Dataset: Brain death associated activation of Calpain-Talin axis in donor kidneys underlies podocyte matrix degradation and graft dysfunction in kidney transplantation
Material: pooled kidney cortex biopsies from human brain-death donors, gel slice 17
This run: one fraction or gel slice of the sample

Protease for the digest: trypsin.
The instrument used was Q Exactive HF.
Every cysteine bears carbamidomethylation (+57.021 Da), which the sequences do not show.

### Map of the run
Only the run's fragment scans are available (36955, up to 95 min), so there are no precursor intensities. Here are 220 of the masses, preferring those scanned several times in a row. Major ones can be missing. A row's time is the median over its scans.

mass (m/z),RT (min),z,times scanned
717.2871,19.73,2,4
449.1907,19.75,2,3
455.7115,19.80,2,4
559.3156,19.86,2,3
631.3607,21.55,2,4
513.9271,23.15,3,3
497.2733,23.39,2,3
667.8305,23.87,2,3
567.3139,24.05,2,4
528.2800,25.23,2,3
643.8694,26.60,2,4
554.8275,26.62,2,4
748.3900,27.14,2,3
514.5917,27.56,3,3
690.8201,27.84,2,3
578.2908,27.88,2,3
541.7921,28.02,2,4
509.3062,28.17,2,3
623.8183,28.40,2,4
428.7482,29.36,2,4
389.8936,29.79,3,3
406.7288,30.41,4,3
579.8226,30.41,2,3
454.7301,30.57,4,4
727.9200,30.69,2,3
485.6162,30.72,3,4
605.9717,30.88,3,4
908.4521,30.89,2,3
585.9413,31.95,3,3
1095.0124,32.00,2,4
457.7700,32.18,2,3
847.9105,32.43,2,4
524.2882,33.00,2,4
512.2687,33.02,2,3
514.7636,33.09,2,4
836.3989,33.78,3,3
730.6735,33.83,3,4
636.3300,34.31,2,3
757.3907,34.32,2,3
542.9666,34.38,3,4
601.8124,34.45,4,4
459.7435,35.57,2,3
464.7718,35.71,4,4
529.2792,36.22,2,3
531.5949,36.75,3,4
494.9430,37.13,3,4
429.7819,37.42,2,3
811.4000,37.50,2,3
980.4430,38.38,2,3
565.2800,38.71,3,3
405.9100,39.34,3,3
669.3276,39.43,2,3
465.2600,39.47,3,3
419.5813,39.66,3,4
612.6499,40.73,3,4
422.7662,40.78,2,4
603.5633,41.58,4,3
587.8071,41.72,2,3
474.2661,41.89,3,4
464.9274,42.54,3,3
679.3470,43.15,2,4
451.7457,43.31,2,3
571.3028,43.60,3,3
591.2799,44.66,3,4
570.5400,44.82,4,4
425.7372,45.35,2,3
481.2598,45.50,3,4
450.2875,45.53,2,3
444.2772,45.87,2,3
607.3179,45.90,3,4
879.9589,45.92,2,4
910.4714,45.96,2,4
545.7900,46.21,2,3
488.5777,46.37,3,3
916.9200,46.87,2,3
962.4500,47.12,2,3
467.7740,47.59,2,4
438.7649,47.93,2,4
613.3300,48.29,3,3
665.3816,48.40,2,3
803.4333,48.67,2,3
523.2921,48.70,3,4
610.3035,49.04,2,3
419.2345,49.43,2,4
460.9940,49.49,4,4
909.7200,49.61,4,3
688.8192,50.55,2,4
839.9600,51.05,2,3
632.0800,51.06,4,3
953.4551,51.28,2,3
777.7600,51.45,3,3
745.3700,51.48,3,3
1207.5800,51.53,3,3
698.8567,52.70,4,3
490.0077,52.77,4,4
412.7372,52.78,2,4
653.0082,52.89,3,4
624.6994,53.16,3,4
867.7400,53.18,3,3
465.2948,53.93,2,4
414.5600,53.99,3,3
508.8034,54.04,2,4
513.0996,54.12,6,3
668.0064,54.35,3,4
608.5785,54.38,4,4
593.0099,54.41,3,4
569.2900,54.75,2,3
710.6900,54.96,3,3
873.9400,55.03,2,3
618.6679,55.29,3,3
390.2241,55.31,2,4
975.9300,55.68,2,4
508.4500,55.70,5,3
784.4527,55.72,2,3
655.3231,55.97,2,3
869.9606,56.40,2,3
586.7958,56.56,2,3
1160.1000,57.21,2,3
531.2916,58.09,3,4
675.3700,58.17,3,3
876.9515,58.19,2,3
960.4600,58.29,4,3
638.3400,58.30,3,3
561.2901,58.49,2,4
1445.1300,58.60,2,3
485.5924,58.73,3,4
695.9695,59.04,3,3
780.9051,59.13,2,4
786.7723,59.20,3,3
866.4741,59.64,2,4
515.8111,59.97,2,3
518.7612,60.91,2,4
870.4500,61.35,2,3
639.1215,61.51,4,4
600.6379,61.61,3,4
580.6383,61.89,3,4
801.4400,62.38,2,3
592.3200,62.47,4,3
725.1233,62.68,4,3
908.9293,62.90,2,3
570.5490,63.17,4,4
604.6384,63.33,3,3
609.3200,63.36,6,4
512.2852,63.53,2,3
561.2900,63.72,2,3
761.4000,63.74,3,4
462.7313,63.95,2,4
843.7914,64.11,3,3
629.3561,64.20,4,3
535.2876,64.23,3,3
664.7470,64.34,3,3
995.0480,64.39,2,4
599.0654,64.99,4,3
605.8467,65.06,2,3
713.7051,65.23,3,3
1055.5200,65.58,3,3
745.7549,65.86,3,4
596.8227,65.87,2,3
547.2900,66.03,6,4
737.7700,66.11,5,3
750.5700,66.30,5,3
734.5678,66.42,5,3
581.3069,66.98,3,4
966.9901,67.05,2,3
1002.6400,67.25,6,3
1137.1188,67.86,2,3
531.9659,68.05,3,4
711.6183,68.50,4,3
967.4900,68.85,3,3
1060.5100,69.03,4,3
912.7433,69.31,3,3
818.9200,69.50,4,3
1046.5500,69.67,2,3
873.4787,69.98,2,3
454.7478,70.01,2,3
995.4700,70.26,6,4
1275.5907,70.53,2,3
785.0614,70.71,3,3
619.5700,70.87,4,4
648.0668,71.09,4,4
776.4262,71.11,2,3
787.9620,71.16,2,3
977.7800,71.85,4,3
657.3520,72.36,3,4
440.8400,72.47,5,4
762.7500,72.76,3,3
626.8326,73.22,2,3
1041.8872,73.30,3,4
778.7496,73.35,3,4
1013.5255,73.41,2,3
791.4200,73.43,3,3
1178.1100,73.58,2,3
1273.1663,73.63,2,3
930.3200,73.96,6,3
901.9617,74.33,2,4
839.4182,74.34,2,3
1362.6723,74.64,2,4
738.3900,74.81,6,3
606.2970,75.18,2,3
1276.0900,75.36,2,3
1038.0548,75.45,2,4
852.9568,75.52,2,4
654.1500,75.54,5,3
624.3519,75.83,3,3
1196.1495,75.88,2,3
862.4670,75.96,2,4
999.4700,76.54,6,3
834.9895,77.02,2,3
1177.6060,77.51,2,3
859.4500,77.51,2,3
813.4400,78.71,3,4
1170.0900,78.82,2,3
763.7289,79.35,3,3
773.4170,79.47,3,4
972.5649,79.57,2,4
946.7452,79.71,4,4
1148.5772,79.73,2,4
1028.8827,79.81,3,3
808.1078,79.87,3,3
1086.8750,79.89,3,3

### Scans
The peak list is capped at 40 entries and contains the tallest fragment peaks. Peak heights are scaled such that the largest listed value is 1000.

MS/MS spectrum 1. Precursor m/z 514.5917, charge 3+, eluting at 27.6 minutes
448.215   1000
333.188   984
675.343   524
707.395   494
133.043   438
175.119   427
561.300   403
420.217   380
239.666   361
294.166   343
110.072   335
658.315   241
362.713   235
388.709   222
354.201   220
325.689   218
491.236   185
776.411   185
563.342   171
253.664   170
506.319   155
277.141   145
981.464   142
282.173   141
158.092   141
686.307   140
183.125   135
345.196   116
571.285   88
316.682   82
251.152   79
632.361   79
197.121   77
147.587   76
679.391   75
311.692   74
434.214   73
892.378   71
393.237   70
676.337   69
Likeliest peptide: HRVIGSGCNLDSAR
Match probability: 0.99
Peak annotations:
448.215   1000 y_4
333.188   984 y_3
675.343   524 y_6
707.395   494 b_7
133.043   438 C(cam) immonium
175.119   427 y_1
561.300   403 y_5
420.217   380 unknown
239.666   361 unknown
294.166   343 b_2
110.072   335 H immonium
658.315   241 y_6-17
362.713   235 unknown
388.709   222 unknown
354.201   220 b_7^2
325.689   218 b_6^2
491.236   185 b_9^2
776.411   185 unknown
563.342   171 b_5
253.664   170 b_4^2
506.319   155 b_4
277.141   145 b_2-17
981.464   142 b_9
282.173   141 b_5^2
158.092   141 y_1-17
686.307   140 unknown
183.125   135 unknown
345.196   116 b_7-18^2
571.285   88 unknown
316.682   82 b_6-18^2
251.152   79 unknown
632.361   79 b_6-18
197.121   77 b_3^2
147.587   76 b_2^2
679.391   75 unknown
311.692   74 unknown
434.214   73 b_8^2
892.378   71 unknown
393.237   70 b_3
676.337   69 unknown

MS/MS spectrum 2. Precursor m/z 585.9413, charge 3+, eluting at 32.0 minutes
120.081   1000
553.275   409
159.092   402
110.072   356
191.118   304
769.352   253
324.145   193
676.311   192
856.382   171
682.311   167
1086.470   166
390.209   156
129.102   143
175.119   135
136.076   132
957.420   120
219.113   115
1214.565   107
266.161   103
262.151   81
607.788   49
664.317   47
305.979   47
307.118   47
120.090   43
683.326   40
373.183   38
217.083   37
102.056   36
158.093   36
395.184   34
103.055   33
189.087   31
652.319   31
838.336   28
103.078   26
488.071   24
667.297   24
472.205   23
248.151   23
Likeliest peptide: FAWHKETSSEYQSR
Match probability: 0.99
Peak annotations:
120.081   1000 F immonium
553.275   409 y_4
159.092   402 W immonium
110.072   356 H immonium
191.118   304 a_2
769.352   253 y_6
324.145   193 internal WH
676.311   192 y_11^2
856.382   171 y_7
682.311   167 y_5
1086.470   166 y_9
390.209   156 y_3
129.102   143 unknown
175.119   135 y_1
136.076   132 Y immonium
957.420   120 y_8
219.113   115 b_2
1214.565   107 y_10
266.161   103 internal HK
262.151   81 y_2
607.788   49 y_10^2
664.317   47 unknown
305.979   47 unknown
307.118   47 unknown
120.090   43 unknown
683.326   40 unknown
373.183   38 y_3-17
217.083   37 internal SE
102.056   36 E immonium
158.093   36 y_1-17
395.184   34 internal AWH
103.055   33 unknown
189.087   31 internal TS
652.319   31 unknown
838.336   28 unknown
103.078   26 unknown
488.071   24 unknown
667.297   24 unknown
472.205   23 unknown
248.151   23 unknown

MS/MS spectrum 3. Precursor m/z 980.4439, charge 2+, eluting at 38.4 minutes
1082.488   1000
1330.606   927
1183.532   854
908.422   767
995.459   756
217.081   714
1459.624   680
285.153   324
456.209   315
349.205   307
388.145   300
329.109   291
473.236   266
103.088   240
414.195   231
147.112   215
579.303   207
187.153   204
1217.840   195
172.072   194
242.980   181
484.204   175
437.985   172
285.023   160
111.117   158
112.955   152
Likeliest peptide: SENGLEFTSSGSANTETTK
Match probability: 0.99
Peak annotations:
1082.488   1000 y_11
1330.606   927 y_13
1183.532   854 y_12
908.422   767 y_9
995.459   756 y_10
217.081   714 b_2
1459.624   680 unknown
285.153   324 internal NGL
456.209   315 unknown
349.205   307 y_3
388.145   300 b_4
329.109   291 unknown
473.236   266 unknown
103.088   240 unknown
414.195   231 internal ENGL
147.112   215 y_1
579.303   207 y_5
187.153   204 unknown
1217.840   195 unknown
172.072   194 internal NG
242.980   181 unknown
484.204   175 b_5-17
437.985   172 unknown
285.023   160 unknown
111.117   158 unknown
112.955   152 unknown

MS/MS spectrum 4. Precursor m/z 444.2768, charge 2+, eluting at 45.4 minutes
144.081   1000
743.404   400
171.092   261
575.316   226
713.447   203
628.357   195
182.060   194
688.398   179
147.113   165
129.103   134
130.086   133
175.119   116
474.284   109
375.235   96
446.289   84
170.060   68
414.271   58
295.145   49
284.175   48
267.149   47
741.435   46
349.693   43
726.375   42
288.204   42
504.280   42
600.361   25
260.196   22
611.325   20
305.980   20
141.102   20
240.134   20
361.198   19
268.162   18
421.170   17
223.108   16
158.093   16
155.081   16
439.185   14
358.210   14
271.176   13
Likeliest peptide: RFGIPGLK
Match probability: 0.95
Peak annotations:
144.081   1000 unknown
743.404   400 unknown
171.092   261 unknown
575.316   226 unknown
713.447   203 a_7
628.357   195 b_6
182.060   194 unknown
688.398   179 unknown
147.113   165 y_1
129.103   134 y_1-18
130.086   133 y_1-17
175.119   116 unknown
474.284   109 b_4
375.235   96 unknown
446.289   84 a_4
170.060   68 unknown
414.271   58 y_4
295.145   49 unknown
284.175   48 y_6-17^2
267.149   47 unknown
741.435   46 b_7
349.693   43 unknown
726.375   42 unknown
288.204   42 unknown
504.280   42 unknown
600.361   25 a_6
260.196   22 y_2
611.325   20 b_6-17
305.980   20 unknown
141.102   20 unknown
240.134   20 unknown
361.198   19 b_3
268.162   18 unknown
421.170   17 unknown
223.108   16 unknown
158.093   16 unknown
155.081   16 unknown
439.185   14 unknown
358.210   14 unknown
271.176   13 unknown

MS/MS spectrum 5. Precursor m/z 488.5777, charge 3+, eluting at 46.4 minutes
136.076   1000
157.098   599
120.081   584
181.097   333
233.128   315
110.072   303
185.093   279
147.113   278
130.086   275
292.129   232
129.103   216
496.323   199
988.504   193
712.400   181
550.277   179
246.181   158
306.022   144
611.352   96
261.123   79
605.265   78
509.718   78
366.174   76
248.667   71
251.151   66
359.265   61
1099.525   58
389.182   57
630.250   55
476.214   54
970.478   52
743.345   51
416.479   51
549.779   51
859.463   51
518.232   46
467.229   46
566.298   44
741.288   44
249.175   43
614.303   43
Likeliest peptide: SPYQEFTDHLVK
Match probability: 0.99
Peak annotations:
136.076   1000 Y immonium
157.098   599 a_2
120.081   584 F immonium
181.097   333 unknown
233.128   315 internal PY-28
110.072   303 H immonium
185.093   279 b_2
147.113   278 y_1
130.086   275 y_1-17
292.129   232 internal YQ
129.103   216 y_1-18
496.323   199 y_4
988.504   193 y_8
712.400   181 y_6
550.277   179 y_9-17^2
246.181   158 y_2
306.022   144 unknown
611.352   96 y_5
261.123   79 internal PY
605.265   78 b_5
509.718   78 unknown
366.174   76 internal DHL
248.667   71 y_4^2
251.151   66 internal HL
359.265   61 y_3
1099.525   58 y_9-17
389.182   57 internal PYQ
630.250   55 unknown
476.214   54 b_4
970.478   52 unknown
743.345   51 unknown
416.479   51 unknown
549.779   51 y_9-18^2
859.463   51 y_7
518.232   46 unknown
467.229   46 unknown
566.298   44 unknown
741.288   44 unknown
249.175   43 unknown
614.303   43 unknown

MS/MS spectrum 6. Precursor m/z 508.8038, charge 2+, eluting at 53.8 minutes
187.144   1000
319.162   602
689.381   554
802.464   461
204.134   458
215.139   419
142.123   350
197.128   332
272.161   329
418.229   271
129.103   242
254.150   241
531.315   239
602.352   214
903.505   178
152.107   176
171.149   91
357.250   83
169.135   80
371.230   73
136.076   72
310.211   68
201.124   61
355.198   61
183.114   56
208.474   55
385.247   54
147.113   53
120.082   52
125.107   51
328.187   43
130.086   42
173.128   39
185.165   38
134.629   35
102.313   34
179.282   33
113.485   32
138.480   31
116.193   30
Likeliest peptide: LTLSALVDGK
Match probability: 0.99
Peak annotations:
187.144   1000 a_2
319.162   602 y_3
689.381   554 y_7
802.464   461 y_8
204.134   458 y_2
215.139   419 b_2
142.123   350 unknown
197.128   332 b_2-18
272.161   329 internal LSA
418.229   271 y_4
129.103   242 y_1-18
254.150   241 internal LSA-18
531.315   239 y_5
602.352   214 y_6
903.505   178 y_9
152.107   176 unknown
171.149   91 unknown
357.250   83 unknown
169.135   80 unknown
371.230   73 internal SALV
136.076   72 unknown
310.211   68 b_3-18
201.124   61 internal LS
355.198   61 unknown
183.114   56 internal LS-18
208.474   55 unknown
385.247   54 internal LSAL
147.113   53 y_1
120.082   52 unknown
125.107   51 unknown
328.187   43 internal LVD
130.086   42 y_1-17
173.128   39 internal LS-28
185.165   38 unknown
134.629   35 unknown
102.313   34 unknown
179.282   33 unknown
113.485   32 unknown
138.480   31 unknown
116.193   30 unknown

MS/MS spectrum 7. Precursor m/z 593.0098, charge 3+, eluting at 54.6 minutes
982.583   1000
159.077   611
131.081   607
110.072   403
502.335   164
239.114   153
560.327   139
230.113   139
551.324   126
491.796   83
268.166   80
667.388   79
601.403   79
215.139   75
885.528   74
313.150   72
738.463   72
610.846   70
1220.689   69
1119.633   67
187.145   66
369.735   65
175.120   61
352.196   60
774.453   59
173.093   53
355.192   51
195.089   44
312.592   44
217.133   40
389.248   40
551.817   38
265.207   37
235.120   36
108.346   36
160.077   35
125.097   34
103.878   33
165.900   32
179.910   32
Likeliest peptide: SAATLITHPFHVITLR
Match probability: 0.99
Peak annotations:
982.583   1000 y_8
159.077   611 b_2
131.081   607 a_2
110.072   403 H immonium
502.335   164 y_4
239.114   153 internal TH
560.327   139 y_9^2
230.113   139 b_3
551.324   126 y_9-18^2
491.796   83 y_8^2
268.166   80 unknown
667.388   79 y_11^2
601.403   79 y_5
215.139   75 internal TL
885.528   74 y_7
313.150   72 b_4-18
738.463   72 y_6
610.846   70 y_10^2
1220.689   69 y_10
1119.633   67 y_9
187.145   66 internal TL-28
369.735   65 y_6^2
175.120   61 y_1
352.196   60 internal ITH
774.453   59 y_13^2
173.093   53 internal AT
355.192   51 unknown
195.089   44 unknown
312.592   44 unknown
217.133   40 unknown
389.248   40 y_3
551.817   38 y_9-17^2
265.207   37 unknown
235.120   36 internal HP
108.346   36 unknown
160.077   35 unknown
125.097   34 unknown
103.878   33 unknown
165.900   32 unknown
179.910   32 unknown

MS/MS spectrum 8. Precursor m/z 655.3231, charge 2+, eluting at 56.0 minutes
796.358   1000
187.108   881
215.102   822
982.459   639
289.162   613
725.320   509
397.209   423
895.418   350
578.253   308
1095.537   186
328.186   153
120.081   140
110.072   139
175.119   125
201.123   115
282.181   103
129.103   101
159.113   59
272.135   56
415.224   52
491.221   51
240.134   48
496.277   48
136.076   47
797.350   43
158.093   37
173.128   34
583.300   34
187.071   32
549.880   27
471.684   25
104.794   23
Likeliest peptide: DVLSVAFSSDNR
Match probability: 0.99
Peak annotations:
796.358   1000 y_7
187.108   881 a_2
215.102   822 b_2
982.459   639 y_9
289.162   613 y_2
725.320   509 y_6
397.209   423 b_4-18
895.418   350 y_8
578.253   308 y_5
1095.537   186 y_10
328.186   153 b_3
120.081   140 F immonium
110.072   139 unknown
175.119   125 y_1
201.123   115 internal LS
282.181   103 unknown
129.103   101 unknown
159.113   59 unknown
272.135   56 y_2-17
415.224   52 unknown
491.221   51 y_4
240.134   48 unknown
496.277   48 b_5-18
136.076   47 unknown
797.350   43 unknown
158.093   37 y_1-17
173.128   34 internal LS-28
583.300   34 unknown
187.071   32 unknown
549.880   27 unknown
471.684   25 unknown
104.794   23 unknown

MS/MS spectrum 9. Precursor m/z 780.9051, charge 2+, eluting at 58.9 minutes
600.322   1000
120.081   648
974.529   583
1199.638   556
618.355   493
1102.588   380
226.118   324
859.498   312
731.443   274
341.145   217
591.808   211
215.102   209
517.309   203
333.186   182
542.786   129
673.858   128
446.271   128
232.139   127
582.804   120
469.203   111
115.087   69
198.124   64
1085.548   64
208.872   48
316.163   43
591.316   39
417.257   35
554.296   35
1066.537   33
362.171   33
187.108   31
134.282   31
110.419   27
Likeliest peptide: VDFPQDQLTALTGR
Match probability: 0.99
Peak annotations:
600.322   1000 y_11^2
120.081   648 F immonium
974.529   583 y_9
1199.638   556 y_11
618.355   493 y_6
1102.588   380 y_10
226.118   324 internal PQ
859.498   312 y_8
731.443   274 y_7
341.145   217 internal PQD
591.808   211 y_11-17^2
215.102   209 b_2
517.309   203 y_5
333.186   182 y_3
542.786   129 y_10-18^2
673.858   128 y_12^2
446.271   128 y_4
232.139   127 y_2
582.804   120 unknown
469.203   111 internal PQDQ
115.087   69 unknown
198.124   64 internal PQ-28
1085.548   64 y_10-17
208.872   48 unknown
316.163   43 y_3-17
591.316   39 y_11-18^2
417.257   35 unknown
554.296   35 unknown
1066.537   33 unknown
362.171   33 b_3
187.108   31 a_2
134.282   31 unknown
110.419   27 unknown

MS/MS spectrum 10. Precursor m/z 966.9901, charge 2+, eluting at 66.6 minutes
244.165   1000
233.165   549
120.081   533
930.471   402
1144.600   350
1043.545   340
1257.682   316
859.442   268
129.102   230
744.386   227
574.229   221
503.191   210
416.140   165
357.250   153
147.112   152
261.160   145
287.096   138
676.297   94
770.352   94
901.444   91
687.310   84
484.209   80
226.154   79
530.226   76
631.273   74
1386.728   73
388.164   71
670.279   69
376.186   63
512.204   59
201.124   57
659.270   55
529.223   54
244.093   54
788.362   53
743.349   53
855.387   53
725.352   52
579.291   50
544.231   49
Likeliest peptide: FLDGNELTLADCNLLPK
Match probability: 0.99
Peak annotations:
244.165   1000 y_2
233.165   549 a_2
120.081   533 F immonium
930.471   402 y_8
1144.600   350 y_10
1043.545   340 y_9
1257.682   316 y_11
859.442   268 y_7
129.102   230 y_1-18
744.386   227 unknown
574.229   221 unknown
503.191   210 internal DCNL
416.140   165 internal DGNE
357.250   153 y_3
147.112   152 y_1
261.160   145 b_2
287.096   138 internal DGN
676.297   94 b_6
770.352   94 unknown
901.444   91 unknown
687.310   84 unknown
484.209   80 unknown
226.154   79 y_2-18
530.226   76 b_5-17
631.273   74 unknown
1386.728   73 y_12
388.164   71 internal CNL
670.279   69 unknown
376.186   63 b_3
512.204   59 unknown
201.124   57 unknown
659.270   55 b_6-17
529.223   54 unknown
244.093   54 internal NE
788.362   53 unknown
743.349   53 unknown
855.387   53 unknown
725.352   52 unknown
579.291   50 unknown
544.231   49 unknown

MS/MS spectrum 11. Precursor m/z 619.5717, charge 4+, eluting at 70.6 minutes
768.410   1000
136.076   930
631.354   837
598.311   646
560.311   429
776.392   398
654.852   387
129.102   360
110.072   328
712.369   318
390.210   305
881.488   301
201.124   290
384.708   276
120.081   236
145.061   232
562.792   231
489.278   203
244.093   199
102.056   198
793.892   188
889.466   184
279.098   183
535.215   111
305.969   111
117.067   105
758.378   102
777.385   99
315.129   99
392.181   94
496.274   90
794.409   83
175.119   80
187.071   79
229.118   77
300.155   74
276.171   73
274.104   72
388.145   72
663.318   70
Likeliest peptide: SGENFKLLYDLADQLHAAVGASR
Match probability: 0.99
Peak annotations:
768.410   1000 y_8
136.076   930 Y immonium
631.354   837 y_7
598.311   646 y_12^2
560.311   429 y_6
776.392   398 b_7
654.852   387 y_13^2
129.102   360 unknown
110.072   328 H immonium
712.369   318 y_14^2
390.210   305 y_4
881.488   301 y_9
201.124   290 internal DL-28
384.708   276 y_8^2
120.081   236 F immonium
145.061   232 b_2
562.792   231 y_11^2
489.278   203 y_5
244.093   199 internal EN
102.056   198 E immonium
793.892   188 y_15^2
889.466   184 b_8
279.098   183 internal YD
535.215   111 b_5
305.969   111 unknown
117.067   105 a_2
758.378   102 b_7-18
777.385   99 unknown
315.129   99 internal ADQ
392.181   94 internal LYD
496.274   90 y_10-18^2
794.409   83 unknown
175.119   80 y_1
187.071   79 internal GE
229.118   77 internal DL
300.155   74 internal DLA
276.171   73 internal FK
274.104   72 b_3
388.145   72 b_4
663.318   70 b_6

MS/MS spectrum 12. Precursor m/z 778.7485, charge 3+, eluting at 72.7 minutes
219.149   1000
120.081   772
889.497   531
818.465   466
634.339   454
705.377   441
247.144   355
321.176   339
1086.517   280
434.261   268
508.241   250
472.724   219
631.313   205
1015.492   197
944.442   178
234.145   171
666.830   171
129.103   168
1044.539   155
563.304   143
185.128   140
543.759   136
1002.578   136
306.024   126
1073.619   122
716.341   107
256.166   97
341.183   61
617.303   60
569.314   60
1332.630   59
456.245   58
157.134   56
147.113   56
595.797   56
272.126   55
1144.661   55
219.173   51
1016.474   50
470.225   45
Likeliest peptide: VFPDKEVM[Oxidation]LDAALALAAEISSK
Match probability: 0.99
Peak annotations:
219.149   1000 a_2
120.081   772 F immonium
889.497   531 y_9
818.465   466 y_8
634.339   454 y_6
705.377   441 y_7
247.144   355 b_2
321.176   339 y_3
1086.517   280 unknown
434.261   268 y_4
508.241   250 unknown
472.724   219 unknown
631.313   205 b_11^2
1015.492   197 unknown
944.442   178 unknown
234.145   171 y_2
666.830   171 b_12^2
129.103   168 y_1-18
1044.539   155 y_20^2
563.304   143 y_5
185.128   140 internal AL
543.759   136 unknown
1002.578   136 y_10
306.024   126 unknown
1073.619   122 y_11
716.341   107 unknown
256.166   97 internal AAL
341.183   61 internal PDK
617.303   60 unknown
569.314   60 b_5-18
1332.630   59 unknown
456.245   58 unknown
157.134   56 internal AL-28
147.113   56 y_1
595.797   56 b_10^2
272.126   55 internal AAE
1144.661   55 y_12
219.173   51 unknown
1016.474   50 unknown
470.225   45 internal PDKE

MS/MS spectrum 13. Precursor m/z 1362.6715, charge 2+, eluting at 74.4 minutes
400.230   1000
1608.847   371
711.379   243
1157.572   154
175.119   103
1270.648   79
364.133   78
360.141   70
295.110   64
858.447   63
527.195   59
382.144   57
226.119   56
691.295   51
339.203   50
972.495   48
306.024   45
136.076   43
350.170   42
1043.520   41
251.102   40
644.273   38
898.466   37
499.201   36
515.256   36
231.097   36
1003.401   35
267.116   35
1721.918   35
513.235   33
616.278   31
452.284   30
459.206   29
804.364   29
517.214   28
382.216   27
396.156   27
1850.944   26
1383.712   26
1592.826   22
Likeliest peptide: MYSYVTEELPQLINANFPVDPQR
Match probability: 0.99
Peak annotations:
400.230   1000 y_3
1608.847   371 y_14
711.379   243 y_6
1157.572   154 y_10
175.119   103 y_1
1270.648   79 y_11
364.133   78 b_3-18
360.141   70 internal TEE
295.110   64 b_2
858.447   63 y_7
527.195   59 b_4-18
382.144   57 b_3
226.119   56 internal PQ
691.295   51 unknown
339.203   50 internal LPQ
972.495   48 y_8
306.024   45 unknown
136.076   43 Y immonium
350.170   42 internal SYV
1043.520   41 y_9
251.102   40 internal YS
644.273   38 b_5
898.466   37 unknown
499.201   36 unknown
515.256   36 y_4
231.097   36 internal TE
1003.401   35 b_8
267.116   35 a_2
1721.918   35 y_15
513.235   33 internal YSYV
616.278   31 a_5
452.284   30 internal LPQL
459.206   29 internal VTEE
804.364   29 unknown
517.214   28 unknown
382.216   27 y_3-18
396.156   27 unknown
1850.944   26 y_16
1383.712   26 y_12
1592.826   22 unknown

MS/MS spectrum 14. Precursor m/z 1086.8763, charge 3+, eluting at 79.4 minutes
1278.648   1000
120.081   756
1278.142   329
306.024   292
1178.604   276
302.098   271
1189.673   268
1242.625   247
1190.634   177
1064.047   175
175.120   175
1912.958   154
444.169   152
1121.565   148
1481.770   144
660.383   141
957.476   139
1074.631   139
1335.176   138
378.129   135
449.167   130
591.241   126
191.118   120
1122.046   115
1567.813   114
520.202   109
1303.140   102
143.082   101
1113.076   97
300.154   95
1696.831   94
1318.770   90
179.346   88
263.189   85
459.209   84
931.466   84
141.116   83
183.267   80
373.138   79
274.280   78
Likeliest peptide: AAFDDAIAELDTLSEESYKDSTLIMQLLR
Match probability: 0.90
Peak annotations:
1278.648   1000 unknown
120.081   756 F immonium
1278.142   329 y_22^2
306.024   292 unknown
1178.604   276 unknown
302.098   271 internal DDA
1189.673   268 y_10
1242.625   247 y_21^2
1190.634   177 unknown
1064.047   175 y_18^2
175.120   175 y_1
1912.958   154 y_16
444.169   152 unknown
1121.565   148 y_19^2
1481.770   144 unknown
660.383   141 y_5
957.476   139 unknown
1074.631   139 y_9
1335.176   138 unknown
378.129   135 internal FDD
449.167   130 internal AFDD
591.241   126 b_6
191.118   120 unknown
1122.046   115 unknown
1567.813   114 unknown
520.202   109 b_5
1303.140   102 unknown
143.082   101 b_2
1113.076   97 unknown
300.154   95 internal DAI
1696.831   94 unknown
1318.770   90 unknown
179.346   88 unknown
263.189   85 unknown
459.209   84 internal ELDT
931.466   84 unknown
141.116   83 unknown
183.267   80 unknown
373.138   79 unknown
274.280   78 unknown

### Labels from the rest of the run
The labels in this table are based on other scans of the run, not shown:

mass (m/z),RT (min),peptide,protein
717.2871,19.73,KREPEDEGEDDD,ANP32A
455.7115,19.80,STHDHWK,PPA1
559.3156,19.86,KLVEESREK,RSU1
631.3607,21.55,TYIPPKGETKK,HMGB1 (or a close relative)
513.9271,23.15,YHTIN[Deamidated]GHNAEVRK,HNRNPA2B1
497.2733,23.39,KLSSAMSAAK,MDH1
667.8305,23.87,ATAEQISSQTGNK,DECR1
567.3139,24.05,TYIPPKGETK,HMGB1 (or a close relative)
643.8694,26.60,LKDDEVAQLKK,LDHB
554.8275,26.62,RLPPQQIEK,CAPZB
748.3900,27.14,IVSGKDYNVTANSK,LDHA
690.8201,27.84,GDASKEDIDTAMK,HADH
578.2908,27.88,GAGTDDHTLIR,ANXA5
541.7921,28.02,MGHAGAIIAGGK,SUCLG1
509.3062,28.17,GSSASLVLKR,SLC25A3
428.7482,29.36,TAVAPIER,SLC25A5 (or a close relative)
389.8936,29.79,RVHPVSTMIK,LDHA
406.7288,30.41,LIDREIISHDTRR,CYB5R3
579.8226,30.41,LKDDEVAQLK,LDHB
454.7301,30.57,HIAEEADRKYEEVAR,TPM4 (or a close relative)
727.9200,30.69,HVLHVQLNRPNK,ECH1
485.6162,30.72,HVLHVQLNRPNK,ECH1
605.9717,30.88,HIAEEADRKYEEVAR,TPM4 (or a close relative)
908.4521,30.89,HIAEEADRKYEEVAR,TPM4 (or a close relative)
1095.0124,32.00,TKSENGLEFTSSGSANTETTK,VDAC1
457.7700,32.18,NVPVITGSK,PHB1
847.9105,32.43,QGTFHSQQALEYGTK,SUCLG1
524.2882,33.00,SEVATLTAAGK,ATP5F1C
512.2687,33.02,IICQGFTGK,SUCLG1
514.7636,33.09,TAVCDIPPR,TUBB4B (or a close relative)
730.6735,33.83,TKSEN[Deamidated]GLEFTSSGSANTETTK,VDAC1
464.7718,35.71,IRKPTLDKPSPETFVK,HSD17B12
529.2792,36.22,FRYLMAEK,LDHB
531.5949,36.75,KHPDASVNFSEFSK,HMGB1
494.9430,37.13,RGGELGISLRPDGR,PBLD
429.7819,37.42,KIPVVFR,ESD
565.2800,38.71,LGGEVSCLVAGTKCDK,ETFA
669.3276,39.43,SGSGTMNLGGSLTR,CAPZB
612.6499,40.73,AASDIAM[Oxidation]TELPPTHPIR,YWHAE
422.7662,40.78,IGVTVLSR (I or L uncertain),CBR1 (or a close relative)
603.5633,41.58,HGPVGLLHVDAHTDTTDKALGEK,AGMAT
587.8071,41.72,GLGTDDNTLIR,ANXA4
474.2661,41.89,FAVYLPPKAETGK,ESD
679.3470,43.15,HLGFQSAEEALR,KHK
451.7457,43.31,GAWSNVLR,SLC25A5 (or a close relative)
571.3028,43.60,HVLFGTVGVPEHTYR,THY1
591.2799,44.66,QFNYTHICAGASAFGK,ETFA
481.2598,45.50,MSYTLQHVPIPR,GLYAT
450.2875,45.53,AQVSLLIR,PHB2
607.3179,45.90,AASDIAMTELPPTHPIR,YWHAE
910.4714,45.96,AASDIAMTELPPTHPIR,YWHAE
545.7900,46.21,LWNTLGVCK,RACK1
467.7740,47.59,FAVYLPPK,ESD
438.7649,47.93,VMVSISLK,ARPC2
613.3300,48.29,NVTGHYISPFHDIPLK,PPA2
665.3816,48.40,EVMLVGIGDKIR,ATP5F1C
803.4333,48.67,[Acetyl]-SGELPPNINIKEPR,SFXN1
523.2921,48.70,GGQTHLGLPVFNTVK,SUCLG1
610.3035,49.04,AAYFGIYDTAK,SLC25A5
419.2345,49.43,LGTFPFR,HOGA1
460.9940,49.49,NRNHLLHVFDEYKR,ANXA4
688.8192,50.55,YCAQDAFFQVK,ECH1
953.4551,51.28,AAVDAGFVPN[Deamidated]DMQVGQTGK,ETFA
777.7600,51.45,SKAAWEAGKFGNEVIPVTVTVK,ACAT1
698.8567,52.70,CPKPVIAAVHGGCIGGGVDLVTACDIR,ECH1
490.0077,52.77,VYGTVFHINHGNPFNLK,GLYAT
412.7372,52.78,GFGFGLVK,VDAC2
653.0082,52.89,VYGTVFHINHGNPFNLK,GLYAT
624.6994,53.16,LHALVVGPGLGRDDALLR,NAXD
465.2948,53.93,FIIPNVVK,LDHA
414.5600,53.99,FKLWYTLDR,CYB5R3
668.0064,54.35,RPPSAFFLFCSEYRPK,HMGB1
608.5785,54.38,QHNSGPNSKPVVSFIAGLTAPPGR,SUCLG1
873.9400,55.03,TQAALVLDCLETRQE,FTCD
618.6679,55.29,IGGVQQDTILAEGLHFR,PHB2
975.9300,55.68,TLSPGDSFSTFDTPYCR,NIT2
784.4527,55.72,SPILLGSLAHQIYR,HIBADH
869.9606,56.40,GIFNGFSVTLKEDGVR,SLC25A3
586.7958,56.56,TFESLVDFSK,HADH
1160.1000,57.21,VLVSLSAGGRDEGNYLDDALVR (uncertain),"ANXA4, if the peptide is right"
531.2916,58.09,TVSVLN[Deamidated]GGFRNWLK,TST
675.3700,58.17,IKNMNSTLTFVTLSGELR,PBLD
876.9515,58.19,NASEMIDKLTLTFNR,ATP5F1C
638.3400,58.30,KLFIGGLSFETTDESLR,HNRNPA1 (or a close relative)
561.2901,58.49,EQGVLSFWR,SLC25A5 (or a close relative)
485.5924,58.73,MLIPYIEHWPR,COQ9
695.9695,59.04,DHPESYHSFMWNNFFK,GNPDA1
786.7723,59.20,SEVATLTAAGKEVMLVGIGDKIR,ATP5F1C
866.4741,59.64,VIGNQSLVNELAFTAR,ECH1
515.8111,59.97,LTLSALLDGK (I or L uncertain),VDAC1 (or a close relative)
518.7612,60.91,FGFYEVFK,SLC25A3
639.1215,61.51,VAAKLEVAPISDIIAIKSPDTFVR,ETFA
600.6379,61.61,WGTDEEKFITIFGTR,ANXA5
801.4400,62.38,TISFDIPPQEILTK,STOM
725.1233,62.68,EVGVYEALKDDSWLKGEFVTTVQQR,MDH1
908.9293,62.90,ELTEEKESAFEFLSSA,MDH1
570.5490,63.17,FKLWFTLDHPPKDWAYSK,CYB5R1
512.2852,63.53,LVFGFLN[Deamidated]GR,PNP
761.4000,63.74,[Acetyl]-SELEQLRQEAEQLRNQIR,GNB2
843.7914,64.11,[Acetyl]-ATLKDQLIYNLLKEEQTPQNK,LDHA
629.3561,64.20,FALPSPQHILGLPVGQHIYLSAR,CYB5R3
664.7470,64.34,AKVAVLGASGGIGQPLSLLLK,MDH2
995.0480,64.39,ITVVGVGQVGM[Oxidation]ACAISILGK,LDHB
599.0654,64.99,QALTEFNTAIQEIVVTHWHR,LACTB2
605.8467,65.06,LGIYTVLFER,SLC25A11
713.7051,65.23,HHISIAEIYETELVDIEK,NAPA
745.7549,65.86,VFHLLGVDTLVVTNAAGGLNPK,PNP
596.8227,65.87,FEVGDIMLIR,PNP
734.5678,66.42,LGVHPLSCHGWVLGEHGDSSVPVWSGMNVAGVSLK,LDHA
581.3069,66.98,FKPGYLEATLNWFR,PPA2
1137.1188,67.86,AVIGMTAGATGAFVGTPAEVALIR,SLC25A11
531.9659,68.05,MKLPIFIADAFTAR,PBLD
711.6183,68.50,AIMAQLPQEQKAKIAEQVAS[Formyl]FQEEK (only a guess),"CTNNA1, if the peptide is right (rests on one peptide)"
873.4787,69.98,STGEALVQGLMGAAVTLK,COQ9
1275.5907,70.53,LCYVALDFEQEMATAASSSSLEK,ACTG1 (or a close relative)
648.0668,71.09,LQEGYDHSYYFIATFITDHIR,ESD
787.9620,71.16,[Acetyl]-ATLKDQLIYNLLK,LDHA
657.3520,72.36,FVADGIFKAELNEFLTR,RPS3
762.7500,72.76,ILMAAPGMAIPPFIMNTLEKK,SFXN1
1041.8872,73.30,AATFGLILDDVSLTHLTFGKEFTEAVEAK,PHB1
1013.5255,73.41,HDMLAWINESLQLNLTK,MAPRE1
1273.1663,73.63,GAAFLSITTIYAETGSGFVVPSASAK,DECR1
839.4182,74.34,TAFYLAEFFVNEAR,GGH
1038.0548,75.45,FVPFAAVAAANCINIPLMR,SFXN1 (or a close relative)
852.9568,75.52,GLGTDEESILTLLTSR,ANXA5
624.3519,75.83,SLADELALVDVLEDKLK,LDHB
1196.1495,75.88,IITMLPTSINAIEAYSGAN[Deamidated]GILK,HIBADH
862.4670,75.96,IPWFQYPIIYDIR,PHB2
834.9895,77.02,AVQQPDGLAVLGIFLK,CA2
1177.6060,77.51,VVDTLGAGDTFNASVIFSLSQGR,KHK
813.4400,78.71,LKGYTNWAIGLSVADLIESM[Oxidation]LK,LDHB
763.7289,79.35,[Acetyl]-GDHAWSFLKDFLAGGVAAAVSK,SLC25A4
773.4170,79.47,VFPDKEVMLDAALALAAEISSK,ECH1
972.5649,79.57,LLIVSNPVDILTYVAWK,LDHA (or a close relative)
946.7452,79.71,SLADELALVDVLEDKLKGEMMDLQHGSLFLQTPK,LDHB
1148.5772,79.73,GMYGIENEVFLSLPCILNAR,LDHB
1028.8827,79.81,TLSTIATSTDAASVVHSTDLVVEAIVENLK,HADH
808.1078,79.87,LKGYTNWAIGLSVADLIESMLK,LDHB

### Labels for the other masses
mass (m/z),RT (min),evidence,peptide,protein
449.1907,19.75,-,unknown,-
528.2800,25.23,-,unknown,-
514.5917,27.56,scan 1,HRVIGSGCNLDSAR,LDHB
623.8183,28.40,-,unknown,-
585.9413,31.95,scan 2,FAWHKETSSEYQSR,HNMT
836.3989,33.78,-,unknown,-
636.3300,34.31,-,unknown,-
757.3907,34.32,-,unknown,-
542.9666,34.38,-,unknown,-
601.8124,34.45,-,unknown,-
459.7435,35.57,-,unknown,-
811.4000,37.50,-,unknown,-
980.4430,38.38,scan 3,SENGLEFTSSGSANTETTK,VDAC1
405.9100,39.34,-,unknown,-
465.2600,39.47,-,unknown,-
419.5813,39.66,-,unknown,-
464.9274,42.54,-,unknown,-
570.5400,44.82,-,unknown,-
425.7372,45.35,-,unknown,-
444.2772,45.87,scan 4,RFGIPGLK,HOGA1
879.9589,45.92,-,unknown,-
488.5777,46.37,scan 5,SPYQEFTDHLVK,RPS2
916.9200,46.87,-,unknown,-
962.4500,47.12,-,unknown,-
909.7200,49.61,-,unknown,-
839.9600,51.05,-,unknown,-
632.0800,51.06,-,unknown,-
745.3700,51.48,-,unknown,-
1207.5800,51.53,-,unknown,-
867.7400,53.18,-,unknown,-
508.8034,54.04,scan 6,LTLSALVDGK,VDAC2
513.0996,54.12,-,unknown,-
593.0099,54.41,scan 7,SAATLITHPFHVITLR,MTCH2
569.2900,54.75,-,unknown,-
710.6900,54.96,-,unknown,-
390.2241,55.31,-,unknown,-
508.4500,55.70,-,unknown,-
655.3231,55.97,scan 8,DVLSVAFSSDNR,RACK1
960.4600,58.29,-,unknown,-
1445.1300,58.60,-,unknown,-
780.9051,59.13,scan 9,VDFPQDQLTALTGR,MDH2
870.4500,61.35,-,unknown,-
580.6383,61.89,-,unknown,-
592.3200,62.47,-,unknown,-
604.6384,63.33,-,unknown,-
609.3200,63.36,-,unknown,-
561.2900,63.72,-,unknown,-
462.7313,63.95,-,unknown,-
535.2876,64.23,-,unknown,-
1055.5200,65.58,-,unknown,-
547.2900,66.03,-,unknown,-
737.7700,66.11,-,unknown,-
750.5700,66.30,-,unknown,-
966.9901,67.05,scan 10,FLDGNELTLADCNLLPK,CLIC1
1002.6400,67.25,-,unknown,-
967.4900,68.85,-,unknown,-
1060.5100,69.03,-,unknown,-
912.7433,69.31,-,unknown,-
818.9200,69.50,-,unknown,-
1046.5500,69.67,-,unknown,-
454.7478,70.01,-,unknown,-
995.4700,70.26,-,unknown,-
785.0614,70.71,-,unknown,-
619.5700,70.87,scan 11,SGENFKLLYDLADQLHAAVGASR,ETFA
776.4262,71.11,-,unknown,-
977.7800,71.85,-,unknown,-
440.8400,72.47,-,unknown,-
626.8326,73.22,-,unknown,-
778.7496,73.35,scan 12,VFPDKEVM[Oxidation]LDAALALAAEISSK,ECH1
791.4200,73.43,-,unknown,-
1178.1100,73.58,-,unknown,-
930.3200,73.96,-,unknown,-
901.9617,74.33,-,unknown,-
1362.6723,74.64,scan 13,MYSYVTEELPQLINANFPVDPQR,ESD
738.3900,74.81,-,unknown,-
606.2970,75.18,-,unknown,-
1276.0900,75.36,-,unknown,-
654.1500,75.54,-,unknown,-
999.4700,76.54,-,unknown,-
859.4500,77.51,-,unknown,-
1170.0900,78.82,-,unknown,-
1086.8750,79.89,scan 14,AAFDDAIAELDTLSEESYKDSTLIMQLLR,YWHAE

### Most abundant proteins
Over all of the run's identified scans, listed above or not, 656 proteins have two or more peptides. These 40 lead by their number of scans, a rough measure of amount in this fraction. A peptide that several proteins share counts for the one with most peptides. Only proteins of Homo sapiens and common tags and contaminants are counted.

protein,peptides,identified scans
"L-lactate dehydrogenase B chain (LDHB, P07195)",39,251
"ADP/ATP translocase 2 (SLC25A5, P05141)",46,204
"Delta(3,5)-Delta(2,4)-dienoyl-CoA isomerase, mitochondrial (ECH1, Q13011)",29,137
"Non-selective voltage-gated ion channel VDAC1 (VDAC1, P21796)",31,127
"14-3-3 protein epsilon (YWHAE, P62258)",29,121
"Malate dehydrogenase, mitochondrial (MDH2, P40926)",32,100
"Carbonyl reductase [NADPH] 1 (CBR1, P16152)",31,92
"Electron transfer flavoprotein subunit alpha, mitochondrial (ETFA, P13804)",31,89
"L-lactate dehydrogenase A chain (LDHA, P00338)",30,86
"Hydroxyacyl-coenzyme A dehydrogenase, mitochondrial (HADH, Q16836)",31,85
"Annexin A5 (ANXA5, P08758)",35,83
"Succinate--CoA ligase [ADP/GDP-forming] subunit alpha, mitochondrial (SUCLG1, P53597)",21,83
"Annexin A4 (ANXA4, P09525)",38,82
"High mobility group protein B1 (HMGB1, P09429)",31,82
"Phenazine biosynthesis-like domain-containing protein (PBLD, P30039)",27,82
"ATP synthase F(1) complex subunit gamma, mitochondrial (ATP5F1C, P36542)",25,77
"Glycine N-acyltransferase (GLYAT, Q6IB77)",17,77
"Tropomyosin alpha-4 chain (TPM4, P67936)",38,75
"Thiosulfate sulfurtransferase (TST, Q16762)",24,73
"2,4-dienoyl-CoA reductase [(3E)-enoyl-CoA-producing], mitochondrial (DECR1, Q16698)",33,71
"Actin, cytoplasmic 2 (ACTG1, P63261)",28,71
"3-hydroxyisobutyrate dehydrogenase, mitochondrial (HIBADH, P31937)",26,70
"Malate dehydrogenase, cytoplasmic (MDH1, P40925)",27,66
"Solute carrier family 25 member 3 (SLC25A3, Q00325)",26,66
"Ketohexokinase (KHK, P50053)",24,65
"Prohibitin 1 (PHB1, P35232)",27,61
"S-formylglutathione hydrolase (ESD, P10768)",25,61
"Purine nucleoside phosphorylase (PNP, P00491)",23,60
"Prohibitin-2 (PHB2, Q99623)",27,59
"Mitochondrial 2-oxoglutarate/malate carrier protein (SLC25A11, Q02978)",27,56
"F-actin-capping protein subunit beta (CAPZB, P47756)",26,56
"Omega-amidase NIT2 (NIT2, Q9NQR4)",26,55
"Non-selective voltage-gated ion channel VDAC2 (VDAC2, P45880)",21,54
"V-type proton ATPase subunit E 1 (ATP6V1E1, P36543)",27,48
"Small ribosomal subunit protein uS3 (RPS3, P23396)",27,48
"NADH-cytochrome b5 reductase 3 (CYB5R3, P00387)",23,47
"Small ribosomal subunit protein eS1 (RPS3A, P61247)",34,46
"Tricarboxylate transport protein, mitochondrial (SLC25A1, P53007)",23,46
"Heterogeneous nuclear ribonucleoproteins A2/B1 (HNRNPA2B1, P22626)",28,44
"Sideroflexin-1 (SFXN1, Q9H9B4)",26,44